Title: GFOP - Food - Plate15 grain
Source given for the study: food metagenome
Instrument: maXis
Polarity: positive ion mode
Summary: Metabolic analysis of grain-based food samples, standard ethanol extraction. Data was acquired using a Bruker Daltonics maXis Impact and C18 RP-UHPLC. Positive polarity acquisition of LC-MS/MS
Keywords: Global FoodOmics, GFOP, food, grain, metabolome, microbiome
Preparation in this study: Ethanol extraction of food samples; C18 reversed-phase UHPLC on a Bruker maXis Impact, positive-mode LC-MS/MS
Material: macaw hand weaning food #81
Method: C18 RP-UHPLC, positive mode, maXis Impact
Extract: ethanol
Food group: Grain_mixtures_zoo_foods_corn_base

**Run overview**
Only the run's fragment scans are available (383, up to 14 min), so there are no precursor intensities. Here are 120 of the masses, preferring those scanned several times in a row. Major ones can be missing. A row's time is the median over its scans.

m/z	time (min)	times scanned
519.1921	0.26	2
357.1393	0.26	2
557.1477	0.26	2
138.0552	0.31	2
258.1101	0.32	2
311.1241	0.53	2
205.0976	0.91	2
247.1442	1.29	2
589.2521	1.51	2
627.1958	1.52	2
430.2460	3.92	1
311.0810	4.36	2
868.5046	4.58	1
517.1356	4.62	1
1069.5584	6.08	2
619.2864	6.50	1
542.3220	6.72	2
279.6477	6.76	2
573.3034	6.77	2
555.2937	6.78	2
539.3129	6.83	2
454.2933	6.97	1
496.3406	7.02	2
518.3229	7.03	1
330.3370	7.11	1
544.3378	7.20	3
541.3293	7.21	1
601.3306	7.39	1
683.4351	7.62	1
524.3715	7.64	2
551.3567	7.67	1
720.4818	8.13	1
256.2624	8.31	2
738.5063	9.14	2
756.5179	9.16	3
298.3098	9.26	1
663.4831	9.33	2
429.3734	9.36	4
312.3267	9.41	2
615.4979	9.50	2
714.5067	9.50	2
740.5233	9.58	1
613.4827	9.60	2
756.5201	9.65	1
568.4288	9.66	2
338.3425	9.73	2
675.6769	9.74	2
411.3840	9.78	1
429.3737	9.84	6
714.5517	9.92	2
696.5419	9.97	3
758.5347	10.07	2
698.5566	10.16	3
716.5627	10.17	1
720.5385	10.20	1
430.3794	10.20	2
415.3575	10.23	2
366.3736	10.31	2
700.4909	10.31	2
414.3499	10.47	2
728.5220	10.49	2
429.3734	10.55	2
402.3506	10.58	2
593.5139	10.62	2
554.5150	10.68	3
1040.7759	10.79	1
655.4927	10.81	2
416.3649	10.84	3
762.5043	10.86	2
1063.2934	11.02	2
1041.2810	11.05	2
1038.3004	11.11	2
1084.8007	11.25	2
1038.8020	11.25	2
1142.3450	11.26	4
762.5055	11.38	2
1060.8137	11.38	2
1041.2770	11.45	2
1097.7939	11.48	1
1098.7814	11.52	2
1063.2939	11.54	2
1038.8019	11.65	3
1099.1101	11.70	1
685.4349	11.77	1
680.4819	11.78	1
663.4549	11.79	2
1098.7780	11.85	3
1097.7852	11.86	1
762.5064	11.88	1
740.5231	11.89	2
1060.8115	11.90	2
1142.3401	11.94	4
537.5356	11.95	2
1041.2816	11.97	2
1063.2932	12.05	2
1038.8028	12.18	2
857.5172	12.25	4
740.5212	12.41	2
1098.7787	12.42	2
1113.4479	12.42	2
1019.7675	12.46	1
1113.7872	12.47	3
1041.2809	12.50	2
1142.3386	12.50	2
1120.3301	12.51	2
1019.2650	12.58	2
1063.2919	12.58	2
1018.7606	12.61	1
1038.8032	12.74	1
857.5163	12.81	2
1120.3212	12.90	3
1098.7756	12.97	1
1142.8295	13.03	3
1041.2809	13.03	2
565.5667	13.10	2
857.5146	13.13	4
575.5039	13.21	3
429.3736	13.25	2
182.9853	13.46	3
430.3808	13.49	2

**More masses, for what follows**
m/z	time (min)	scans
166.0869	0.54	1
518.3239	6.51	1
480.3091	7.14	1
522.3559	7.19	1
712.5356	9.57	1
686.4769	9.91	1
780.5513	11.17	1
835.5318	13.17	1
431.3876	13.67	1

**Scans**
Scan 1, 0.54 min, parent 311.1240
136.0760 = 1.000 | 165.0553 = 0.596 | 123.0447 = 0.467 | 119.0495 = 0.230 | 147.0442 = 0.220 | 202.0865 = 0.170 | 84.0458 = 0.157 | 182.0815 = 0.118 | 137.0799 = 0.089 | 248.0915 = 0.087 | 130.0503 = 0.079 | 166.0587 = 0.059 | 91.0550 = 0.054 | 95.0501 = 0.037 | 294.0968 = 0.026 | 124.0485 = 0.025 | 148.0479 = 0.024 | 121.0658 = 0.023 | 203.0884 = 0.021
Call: Glutamyltyrosine, C14H18N2O6, [M+H]+, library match (level 2). SMILES NC(CCC(=O)NC(Cc1ccc(O)cc1)C(=O)O)C(=O)O. Class: Organic acids and derivatives / Carboxylic acids and derivatives.
Peak assignments: 294.0968: C14H16NO6+; 248.0915: C13H14NO4+; 202.0865: C12H12NO2+; 182.0815: C9H12NO3+ from *NC(Cc1ccc(O)cc1)C(=O)O; 165.0553: C9H9O3+ from *C(Cc1ccc(O)cc1)C(=O)O; 147.0442: C9H7O2+; 136.0760: C8H10NO+ tyrosine immonium; 130.0503: C5H8NO3+ from *C(=O)CCC(N)C(=O)O; 123.0447: C7H7O2+; 119.0495: C8H7O+; 95.0501: C6H7O+ from *c1ccc(O)cc1; 91.0550: C7H7+ benzyl/tropylium

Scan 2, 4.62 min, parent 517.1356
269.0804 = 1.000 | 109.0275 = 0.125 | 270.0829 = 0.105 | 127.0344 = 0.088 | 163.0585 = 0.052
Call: [M+H]+ of C25H24O12; probably 6'-Malonyl Ononin, COc1ccc(-c2coc3cc(OC4OC(COC(=O)CC(=O)O)C(O)C(O)C4O)ccc3c2=O)cc1 or a near isomer.
Structure candidates for C25H24O12 [M+H]+, most likely first: 6'-Malonyl Ononin, COc1ccc(-c2coc3cc(OC4OC(COC(=O)CC(=O)O)C(O)C(O)C4O)ccc3c2=O)cc1: 39%; something else: 61%
Peak assignments: 269.0804: C16H13O4+

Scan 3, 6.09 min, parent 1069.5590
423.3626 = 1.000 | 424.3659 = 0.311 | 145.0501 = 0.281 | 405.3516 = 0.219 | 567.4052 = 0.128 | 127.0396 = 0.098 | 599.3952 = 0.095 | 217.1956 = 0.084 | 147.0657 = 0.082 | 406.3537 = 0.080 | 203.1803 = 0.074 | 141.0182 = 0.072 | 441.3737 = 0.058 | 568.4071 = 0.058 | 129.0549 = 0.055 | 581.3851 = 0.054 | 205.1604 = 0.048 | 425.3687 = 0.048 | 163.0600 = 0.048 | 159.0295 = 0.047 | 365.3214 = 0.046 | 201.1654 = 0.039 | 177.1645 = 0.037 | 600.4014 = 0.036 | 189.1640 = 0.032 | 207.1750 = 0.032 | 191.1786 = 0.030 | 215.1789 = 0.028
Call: [M+H]+ of C54H84O21; probably Soyasaponin bg, CC1=C(O)C(=O)CC(OC2CC(C)(C)CC3C4=CCC5C6(C)CCC(OC7OC(C(=O)O)C(O)C(O)C7OC7OC(CO)C(O)C(O)C7OC7OC(C)C(O)C(O)C7O)C(C)(CO)C6CCC5(C)C4(C)CCC23C)O1 or a near isomer.
Peak assignments: 599.3952: C36H55O7+; 441.3737: C30H49O2+; 423.3626: C30H47O+; 405.3516: C30H45+; 365.3214: C27H41+; 217.1956: C16H25+; 205.1604: C14H21O+; 203.1803: C15H23+; 163.0600: C6H11O5+; 159.0295: C6H7O5+; 147.0657: C6H11O4+; 145.0501: C6H9O4+; 141.0182: C6H5O4+; 129.0549: C6H9O3+; 127.0396: C6H7O3+

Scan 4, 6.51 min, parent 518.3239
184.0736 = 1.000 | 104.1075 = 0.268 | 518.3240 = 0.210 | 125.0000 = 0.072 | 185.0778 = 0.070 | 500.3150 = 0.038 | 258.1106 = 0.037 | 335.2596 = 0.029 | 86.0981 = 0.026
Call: lysophosphatidylcholine; LPC 18:3; C26H48NO7P; [M+H]+. The chain is known only by its carbons and double bonds.
Peak assignments: 518.3240: precursor; 184.0736: C5H15NO4P+; 125.0000: C2H6O4P+; 104.1075: C5H14NO+

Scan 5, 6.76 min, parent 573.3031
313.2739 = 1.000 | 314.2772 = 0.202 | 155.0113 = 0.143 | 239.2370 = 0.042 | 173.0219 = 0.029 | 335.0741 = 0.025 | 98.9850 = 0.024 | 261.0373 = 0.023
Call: Likely the lipid LPI 16:0 (C25H49O12P, [M+H]+).
Peak assignments: 313.2739: C19H37O3+; 239.2370: C16H31O+; 155.0113: C3H8O5P+

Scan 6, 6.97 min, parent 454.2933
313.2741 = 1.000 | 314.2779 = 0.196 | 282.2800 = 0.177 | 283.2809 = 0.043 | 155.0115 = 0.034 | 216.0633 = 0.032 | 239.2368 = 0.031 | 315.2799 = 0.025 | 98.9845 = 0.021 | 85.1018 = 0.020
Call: lysophosphatidylethanolamine; LPE 16:0; C21H44NO7P; [M+H]+.
Peak assignments: 313.2741: C19H37O3+; 282.2800: C18H36NO+

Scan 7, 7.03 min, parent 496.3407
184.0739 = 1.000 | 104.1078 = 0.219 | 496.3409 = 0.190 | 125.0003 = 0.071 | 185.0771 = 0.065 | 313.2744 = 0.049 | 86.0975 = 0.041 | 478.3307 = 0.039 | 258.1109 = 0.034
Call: Fragments are those of a lysophosphatidylcholine. Mass fits LPC 16:0, C24H50NO7P, as [M+H]+.
Peak assignments: 496.3409: precursor; 313.2744: C19H37O3+; 184.0739: C5H15NO4P+; 125.0003: C2H6O4P+; 104.1078: C5H14NO+; 86.0975: C5H12N+

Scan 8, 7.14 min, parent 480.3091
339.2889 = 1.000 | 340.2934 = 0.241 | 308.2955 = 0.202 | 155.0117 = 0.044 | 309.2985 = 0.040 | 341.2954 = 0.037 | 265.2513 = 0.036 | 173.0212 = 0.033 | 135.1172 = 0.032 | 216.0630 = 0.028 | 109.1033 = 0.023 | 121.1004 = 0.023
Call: [M+H]+ of LPE 18:1, C23H46NO7P (rule-based lipid annotation).
Peak assignments: 339.2889: C21H39O3+; 308.2955: C20H38NO+; 155.0117: C3H8O5P+

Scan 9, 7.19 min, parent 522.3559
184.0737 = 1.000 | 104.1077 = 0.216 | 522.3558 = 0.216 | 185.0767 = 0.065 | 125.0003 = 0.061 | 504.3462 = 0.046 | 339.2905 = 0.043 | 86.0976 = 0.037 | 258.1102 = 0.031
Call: LPC 18:1, C26H52NO7P, [M+H]+; lysophosphatidylcholine by its class-specific fragments.
Peak assignments: 522.3558: precursor; 504.3462: C26H51NO6P+; 339.2905: C21H39O3+; 184.0737: C5H15NO4P+; 125.0003: C2H6O4P+; 104.1077: C5H14NO+

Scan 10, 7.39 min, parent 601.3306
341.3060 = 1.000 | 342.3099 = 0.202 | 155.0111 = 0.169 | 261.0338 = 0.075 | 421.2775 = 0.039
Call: Likely the lipid LPI 18:0 (C27H53O12P, [M+H]+).
Peak assignments: 341.3060: C21H41O3+; 155.0111: C3H8O5P+

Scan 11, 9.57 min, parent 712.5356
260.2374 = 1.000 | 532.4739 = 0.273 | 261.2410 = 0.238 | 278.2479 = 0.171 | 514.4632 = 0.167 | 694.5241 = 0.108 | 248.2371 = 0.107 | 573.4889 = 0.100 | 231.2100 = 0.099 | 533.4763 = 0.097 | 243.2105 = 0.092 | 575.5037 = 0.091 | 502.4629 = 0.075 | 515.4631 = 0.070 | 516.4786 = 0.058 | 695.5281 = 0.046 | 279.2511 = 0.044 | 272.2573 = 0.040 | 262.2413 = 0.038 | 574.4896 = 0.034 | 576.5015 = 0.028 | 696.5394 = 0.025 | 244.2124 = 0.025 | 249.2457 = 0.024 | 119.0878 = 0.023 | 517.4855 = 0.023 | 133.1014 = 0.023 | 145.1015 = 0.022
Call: A weak lead: HexCer 34:3;O3, C40H73NO9, [M+H]+.
Peak assignments: 694.5241: C40H72NO8+; 575.5037: C37H67O4+; 573.4889: C37H65O4+; 532.4739: C34H62NO3+; 516.4786: C34H62NO2+; 515.4631: C38H59+; 514.4632: C34H60NO2+; 502.4629: C33H60NO2+; 278.2479: C18H32NO+; 260.2374: C18H30N+; 248.2371: C17H30N+; 243.2105: C18H27+

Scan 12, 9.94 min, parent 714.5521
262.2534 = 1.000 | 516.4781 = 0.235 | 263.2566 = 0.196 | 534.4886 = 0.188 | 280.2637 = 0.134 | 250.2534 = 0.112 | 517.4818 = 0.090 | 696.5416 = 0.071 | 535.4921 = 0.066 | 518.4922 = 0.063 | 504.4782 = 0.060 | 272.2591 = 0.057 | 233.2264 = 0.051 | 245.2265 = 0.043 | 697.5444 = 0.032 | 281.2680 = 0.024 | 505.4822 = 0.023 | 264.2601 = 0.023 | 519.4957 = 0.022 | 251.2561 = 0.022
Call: A weak lead: HexCer 34:2;O3, C40H75NO9, [M+H]+.
Peak assignments: 696.5416: C40H74NO8+; 534.4886: C34H64NO3+; 518.4922: C34H64NO2+; 516.4781: C34H62NO2+; 504.4782: C33H62NO2+; 280.2637: C18H34NO+; 272.2591: C16H34NO2+; 262.2534: C18H32N+; 250.2534: C17H32N+; 245.2265: C18H29+; 233.2264: C17H29+

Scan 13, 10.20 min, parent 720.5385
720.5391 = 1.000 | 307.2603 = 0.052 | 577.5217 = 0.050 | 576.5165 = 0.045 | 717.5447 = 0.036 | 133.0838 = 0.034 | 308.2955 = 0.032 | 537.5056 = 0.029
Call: Lipid HexCer 34:2;O2 (C40H75NO8, [M+Na]+); chains and positions are not fixed. Another ion of the same compound would help confirm this.
Peak assignments: 720.5391: precursor; 577.5217: C37H69O4+; 537.5056: C38H65O+; 308.2955: C20H38NO+; 307.2603: C18H36NaO2+

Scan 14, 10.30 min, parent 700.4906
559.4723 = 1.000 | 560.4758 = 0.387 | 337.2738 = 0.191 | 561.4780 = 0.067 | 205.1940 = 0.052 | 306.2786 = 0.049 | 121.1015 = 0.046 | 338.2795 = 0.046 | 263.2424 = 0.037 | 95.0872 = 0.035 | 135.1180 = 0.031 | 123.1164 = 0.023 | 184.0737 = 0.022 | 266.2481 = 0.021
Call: phosphatidylethanolamine; PE 33:3; C38H70NO8P; [M+H]+.
Peak assignments: 559.4723: C36H63O4+; 337.2738: C21H37O3+; 306.2786: C20H36NO+; 121.1015: C9H13+

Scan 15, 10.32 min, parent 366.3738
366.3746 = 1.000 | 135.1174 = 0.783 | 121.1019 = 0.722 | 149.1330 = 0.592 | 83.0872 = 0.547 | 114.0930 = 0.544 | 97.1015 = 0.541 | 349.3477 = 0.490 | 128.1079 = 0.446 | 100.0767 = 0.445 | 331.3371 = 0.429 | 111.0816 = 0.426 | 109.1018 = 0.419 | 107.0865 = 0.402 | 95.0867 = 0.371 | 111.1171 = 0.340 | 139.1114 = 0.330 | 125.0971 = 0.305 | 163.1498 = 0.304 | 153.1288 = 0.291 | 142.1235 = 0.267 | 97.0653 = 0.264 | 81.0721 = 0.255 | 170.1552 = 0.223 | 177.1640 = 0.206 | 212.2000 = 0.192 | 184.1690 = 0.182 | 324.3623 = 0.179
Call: A weak lead: FA 24:1 amide, C24H47NO, [M+H]+.
Peak assignments: 366.3746: precursor; 349.3477: C24H45O+; 331.3371: C24H43+; 324.3623: C22H46N+; 177.1640: C13H21+; 170.1552: C10H20NO+; 153.1288: C10H17O+; 149.1330: C11H17+; 142.1235: C8H16NO+; 139.1114: C9H15O+; 135.1174: C10H15+; 128.1079: C7H14NO+; 125.0971: C8H13O+; 121.1019: C9H13+; 111.1171: C8H15+; 111.0816: C7H11O+; 109.1018: C8H13+; 107.0865: C8H11+; 100.0767: C5H10NO+; 97.1015: C7H13+; 97.0653: C6H9O+; 95.0867: C7H11+

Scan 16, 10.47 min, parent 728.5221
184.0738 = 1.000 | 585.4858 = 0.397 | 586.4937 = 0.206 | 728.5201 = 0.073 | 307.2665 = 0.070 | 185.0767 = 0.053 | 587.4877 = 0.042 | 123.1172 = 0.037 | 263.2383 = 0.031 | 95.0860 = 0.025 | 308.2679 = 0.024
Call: Lipid: PC 32:3 (C40H74NO8P, [M+H]+).
Peak assignments: 728.5201: precursor; 184.0738: C5H15NO4P+

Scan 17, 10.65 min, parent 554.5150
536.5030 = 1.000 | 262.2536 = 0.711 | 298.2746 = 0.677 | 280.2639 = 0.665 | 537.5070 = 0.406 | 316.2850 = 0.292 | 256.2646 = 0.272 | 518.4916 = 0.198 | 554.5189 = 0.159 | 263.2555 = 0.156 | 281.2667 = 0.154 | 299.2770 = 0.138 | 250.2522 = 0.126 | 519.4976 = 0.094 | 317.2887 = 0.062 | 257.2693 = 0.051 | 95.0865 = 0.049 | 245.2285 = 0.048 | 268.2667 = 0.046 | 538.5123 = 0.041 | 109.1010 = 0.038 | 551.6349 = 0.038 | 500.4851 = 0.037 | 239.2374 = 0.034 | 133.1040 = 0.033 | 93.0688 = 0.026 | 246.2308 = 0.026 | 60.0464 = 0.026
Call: A weak lead: Cer 34:1;O3, C34H67NO4, [M+H]+.
Peak assignments: 554.5189: precursor; 536.5030: C34H66NO3+; 316.2850: C18H38NO3+; 298.2746: C18H36NO2+; 280.2639: C18H34NO+; 262.2536: C18H32N+; 256.2646: C16H34NO+; 95.0865: C7H11+

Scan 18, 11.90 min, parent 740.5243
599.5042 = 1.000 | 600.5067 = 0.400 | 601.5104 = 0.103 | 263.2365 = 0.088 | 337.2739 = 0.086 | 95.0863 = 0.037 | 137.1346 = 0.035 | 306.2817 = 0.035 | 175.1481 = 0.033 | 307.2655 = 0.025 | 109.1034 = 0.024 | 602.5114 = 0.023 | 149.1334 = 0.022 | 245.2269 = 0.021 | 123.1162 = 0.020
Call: phosphatidylethanolamine; PE 36:4; C41H74NO8P; [M+H]+.
Peak assignments: 599.5042: C39H67O4+; 337.2739: C21H37O3+; 263.2365: C18H31O+

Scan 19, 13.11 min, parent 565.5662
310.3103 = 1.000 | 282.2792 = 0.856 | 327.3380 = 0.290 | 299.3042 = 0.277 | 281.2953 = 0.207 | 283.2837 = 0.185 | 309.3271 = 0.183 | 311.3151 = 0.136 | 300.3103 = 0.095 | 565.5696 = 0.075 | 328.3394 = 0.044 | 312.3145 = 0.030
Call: [M+H]+ of C36H72N2O2; a weak lead is N-[2-(hexadecanoylamino)ethyl]octadecanamide, CCCCCCCCCCCCCCCCCC(=O)NCCNC(=O)CCCCCCCCCCCCCCC or something close to it. Class: Fatty Acyls.
Peak assignments: 565.5696: precursor; 327.3380: C20H43N2O+; 310.3103: C20H40NO+; 309.3271: C20H41N2+; 282.2792: C18H36NO+; 281.2953: C18H37N2+

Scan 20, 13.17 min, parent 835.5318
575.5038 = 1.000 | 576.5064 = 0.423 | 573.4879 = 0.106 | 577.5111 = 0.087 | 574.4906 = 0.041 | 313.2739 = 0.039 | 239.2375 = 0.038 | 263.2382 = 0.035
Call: A weak lead: PI 34:2, C43H79O13P, [M+H]+.
Peak assignments: 575.5038: C37H67O4+; 573.4879: C37H65O4+

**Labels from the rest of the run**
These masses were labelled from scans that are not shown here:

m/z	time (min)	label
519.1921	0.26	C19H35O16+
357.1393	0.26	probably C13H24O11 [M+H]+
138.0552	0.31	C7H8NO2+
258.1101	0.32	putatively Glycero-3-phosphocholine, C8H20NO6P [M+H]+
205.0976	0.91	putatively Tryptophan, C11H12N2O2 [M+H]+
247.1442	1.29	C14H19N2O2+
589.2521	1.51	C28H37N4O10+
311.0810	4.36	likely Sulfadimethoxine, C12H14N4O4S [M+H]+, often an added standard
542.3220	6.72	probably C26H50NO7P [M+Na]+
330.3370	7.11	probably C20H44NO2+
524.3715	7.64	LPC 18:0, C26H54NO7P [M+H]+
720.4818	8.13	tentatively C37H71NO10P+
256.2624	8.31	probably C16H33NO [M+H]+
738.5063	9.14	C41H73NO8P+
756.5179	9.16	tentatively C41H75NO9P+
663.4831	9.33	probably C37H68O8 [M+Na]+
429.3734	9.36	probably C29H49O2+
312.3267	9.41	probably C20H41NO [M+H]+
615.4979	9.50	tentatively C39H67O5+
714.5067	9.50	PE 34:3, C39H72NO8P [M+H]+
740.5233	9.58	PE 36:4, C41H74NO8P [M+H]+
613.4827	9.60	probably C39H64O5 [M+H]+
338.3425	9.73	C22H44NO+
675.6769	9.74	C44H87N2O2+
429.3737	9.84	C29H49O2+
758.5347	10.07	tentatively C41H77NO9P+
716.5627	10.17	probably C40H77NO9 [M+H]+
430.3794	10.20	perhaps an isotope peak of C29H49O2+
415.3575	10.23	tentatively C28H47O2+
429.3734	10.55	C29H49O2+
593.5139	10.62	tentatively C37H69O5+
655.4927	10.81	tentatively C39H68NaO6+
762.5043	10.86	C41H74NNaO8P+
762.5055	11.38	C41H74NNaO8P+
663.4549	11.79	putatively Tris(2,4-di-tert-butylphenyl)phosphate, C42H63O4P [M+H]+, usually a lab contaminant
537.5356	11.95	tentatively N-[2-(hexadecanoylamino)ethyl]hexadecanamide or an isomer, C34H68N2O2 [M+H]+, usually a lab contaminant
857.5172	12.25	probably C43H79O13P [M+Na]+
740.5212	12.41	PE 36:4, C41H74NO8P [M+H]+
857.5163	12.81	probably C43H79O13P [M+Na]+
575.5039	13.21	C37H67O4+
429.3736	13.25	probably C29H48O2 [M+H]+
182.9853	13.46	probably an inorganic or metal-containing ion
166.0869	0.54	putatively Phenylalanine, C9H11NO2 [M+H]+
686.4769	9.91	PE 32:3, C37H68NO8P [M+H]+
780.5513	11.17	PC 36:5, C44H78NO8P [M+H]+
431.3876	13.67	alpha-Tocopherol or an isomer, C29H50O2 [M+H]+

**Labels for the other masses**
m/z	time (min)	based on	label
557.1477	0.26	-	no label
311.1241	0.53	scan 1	putatively Glutamyltyrosine, C14H18N2O6 [M+H]+
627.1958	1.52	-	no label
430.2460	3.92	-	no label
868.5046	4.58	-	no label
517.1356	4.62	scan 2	likely 6'-Malonyl Ononin or an isomer, C25H24O12 [M+H]+
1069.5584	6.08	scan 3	likely Soyasaponin bg or an isomer, C54H84O21 [M+H]+
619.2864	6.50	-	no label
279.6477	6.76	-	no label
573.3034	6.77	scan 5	likely LPI 16:0, C25H49O12P [M+H]+
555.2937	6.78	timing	probably [M+H-H2O]+ of the molecule that gives 573.3034 (likely LPI 16:0)
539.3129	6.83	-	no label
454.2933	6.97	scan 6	LPE 16:0, C21H44NO7P [M+H]+
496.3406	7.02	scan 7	LPC 16:0, C24H50NO7P [M+H]+
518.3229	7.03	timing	probably [M+Na]+ of the molecule that gives 496.3406 (LPC 16:0)
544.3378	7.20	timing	probably [M+Na]+ of the molecule that gives 522.3559 (LPC 18:1)
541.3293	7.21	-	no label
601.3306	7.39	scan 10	likely LPI 18:0, C27H53O12P [M+H]+
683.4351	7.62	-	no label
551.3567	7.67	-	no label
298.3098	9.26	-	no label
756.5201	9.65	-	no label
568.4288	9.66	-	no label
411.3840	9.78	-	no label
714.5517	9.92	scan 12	tentatively HexCer 34:2;O3, C40H75NO9 [M+H]+
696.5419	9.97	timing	probably [M+H-H2O]+ of the molecule that gives 714.5517 (tentatively HexCer 34:2;O3)
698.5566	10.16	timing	probably [M+H]+ of the molecule that gives 720.5385 (likely HexCer 34:2;O2)
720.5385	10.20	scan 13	likely HexCer 34:2;O2, C40H75NO8 [M+Na]+
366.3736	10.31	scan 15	tentatively FA 24:1 amide, C24H47NO [M+H]+, usually a lab contaminant
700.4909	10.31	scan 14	PE 33:3, C38H70NO8P [M+H]+
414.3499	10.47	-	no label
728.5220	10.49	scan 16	PC 32:3, C40H74NO8P [M+H]+
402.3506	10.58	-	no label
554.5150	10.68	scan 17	tentatively Cer 34:1;O3, C34H67NO4 [M+H]+
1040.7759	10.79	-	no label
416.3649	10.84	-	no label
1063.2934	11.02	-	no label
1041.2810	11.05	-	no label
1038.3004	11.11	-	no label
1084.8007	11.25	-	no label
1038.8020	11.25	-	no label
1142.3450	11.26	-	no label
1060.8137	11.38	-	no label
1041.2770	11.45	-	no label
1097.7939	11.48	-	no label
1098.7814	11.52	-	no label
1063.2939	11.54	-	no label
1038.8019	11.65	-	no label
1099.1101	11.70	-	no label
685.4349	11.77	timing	probably [M+Na]+ of the molecule that gives 663.4549 (putatively Tris(2,4-di-tert-butylphenyl)phosphate), usually a lab contaminant
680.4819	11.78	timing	probably [M+NH4]+ of the molecule that gives 663.4549 (putatively Tris(2,4-di-tert-butylphenyl)phosphate), usually a lab contaminant
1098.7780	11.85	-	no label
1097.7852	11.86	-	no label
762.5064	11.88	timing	probably [M+Na]+ of the molecule that gives 740.5231 (PE 36:4)
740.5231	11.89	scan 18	PE 36:4, C41H74NO8P [M+H]+
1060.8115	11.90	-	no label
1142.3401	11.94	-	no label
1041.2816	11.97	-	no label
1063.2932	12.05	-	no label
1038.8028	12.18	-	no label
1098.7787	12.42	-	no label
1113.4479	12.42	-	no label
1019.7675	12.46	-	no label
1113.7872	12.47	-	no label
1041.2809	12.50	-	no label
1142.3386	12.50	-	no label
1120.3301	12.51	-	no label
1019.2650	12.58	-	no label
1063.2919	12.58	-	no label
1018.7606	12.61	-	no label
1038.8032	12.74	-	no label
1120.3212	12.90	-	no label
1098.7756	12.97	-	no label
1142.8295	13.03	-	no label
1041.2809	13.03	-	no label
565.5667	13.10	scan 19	tentatively N-[2-(hexadecanoylamino)ethyl]octadecanamide or an isomer, C36H72N2O2 [M+H]+, usually a lab contaminant
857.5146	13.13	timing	probably [M+Na]+ of the molecule that gives 835.5318 (tentatively PI 34:2)
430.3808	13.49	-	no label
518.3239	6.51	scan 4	LPC 18:3, C26H48NO7P [M+H]+
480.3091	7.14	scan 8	LPE 18:1, C23H46NO7P [M+H]+
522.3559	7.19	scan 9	LPC 18:1, C26H52NO7P [M+H]+
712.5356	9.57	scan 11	tentatively HexCer 34:3;O3, C40H73NO9 [M+H]+
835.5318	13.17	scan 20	tentatively PI 34:2, C43H79O13P [M+H]+

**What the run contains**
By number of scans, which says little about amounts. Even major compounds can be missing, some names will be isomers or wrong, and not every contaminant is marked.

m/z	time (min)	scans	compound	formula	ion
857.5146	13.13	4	tentatively PI 34:2	C43H79O13P	probably [M+Na]+
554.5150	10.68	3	tentatively Cer 34:1;O3	C34H67NO4	[M+H]+
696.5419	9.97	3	tentatively HexCer 34:2;O3	C40H75NO9	probably [M+H-H2O]+
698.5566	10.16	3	likely HexCer 34:2;O2	C40H75NO8	probably [M+H]+
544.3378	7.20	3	LPC 18:1	C26H52NO7P	probably [M+Na]+
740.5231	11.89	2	PE 36:4	C41H74NO8P	[M+H]+
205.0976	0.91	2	putatively Tryptophan	C11H12N2O2	[M+H]+
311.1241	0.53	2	putatively Glutamyltyrosine	C14H18N2O6	[M+H]+
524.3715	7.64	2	LPC 18:0	C26H54NO7P	[M+H]+
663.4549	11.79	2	putatively Tris(2,4-di-tert-butylphenyl)phosphate, usually a lab contaminant	C42H63O4P	[M+H]+
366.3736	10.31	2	tentatively FA 24:1 amide, usually a lab contaminant	C24H47NO	[M+H]+
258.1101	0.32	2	putatively Glycero-3-phosphocholine	C8H20NO6P	[M+H]+
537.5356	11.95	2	tentatively N-[2-(hexadecanoylamino)ethyl]hexadecanamide or an isomer, usually a lab contaminant	C34H68N2O2	[M+H]+
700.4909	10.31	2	PE 33:3	C38H70NO8P	[M+H]+
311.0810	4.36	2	likely Sulfadimethoxine, often an added standard	C12H14N4O4S	[M+H]+
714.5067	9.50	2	PE 34:3	C39H72NO8P	[M+H]+
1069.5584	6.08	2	likely Soyasaponin bg or an isomer	C54H84O21	[M+H]+
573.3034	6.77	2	likely LPI 16:0	C25H49O12P	[M+H]+
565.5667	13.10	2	tentatively N-[2-(hexadecanoylamino)ethyl]octadecanamide or an isomer, usually a lab contaminant	C36H72N2O2	[M+H]+
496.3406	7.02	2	LPC 16:0	C24H50NO7P	[M+H]+
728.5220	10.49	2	PC 32:3	C40H74NO8P	[M+H]+
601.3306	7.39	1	likely LPI 18:0	C27H53O12P	[M+H]+
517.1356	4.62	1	likely 6'-Malonyl Ononin or an isomer	C25H24O12	[M+H]+
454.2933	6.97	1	LPE 16:0	C21H44NO7P	[M+H]+
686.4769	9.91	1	PE 32:3	C37H68NO8P	[M+H]+
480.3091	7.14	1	LPE 18:1	C23H46NO7P	[M+H]+
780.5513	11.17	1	PC 36:5	C44H78NO8P	[M+H]+
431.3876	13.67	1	alpha-Tocopherol or an isomer	C29H50O2	[M+H]+
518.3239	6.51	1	LPC 18:3	C26H48NO7P	[M+H]+
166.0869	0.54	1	putatively Phenylalanine	C9H11NO2	[M+H]+
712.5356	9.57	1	tentatively HexCer 34:3;O3	C40H73NO9	[M+H]+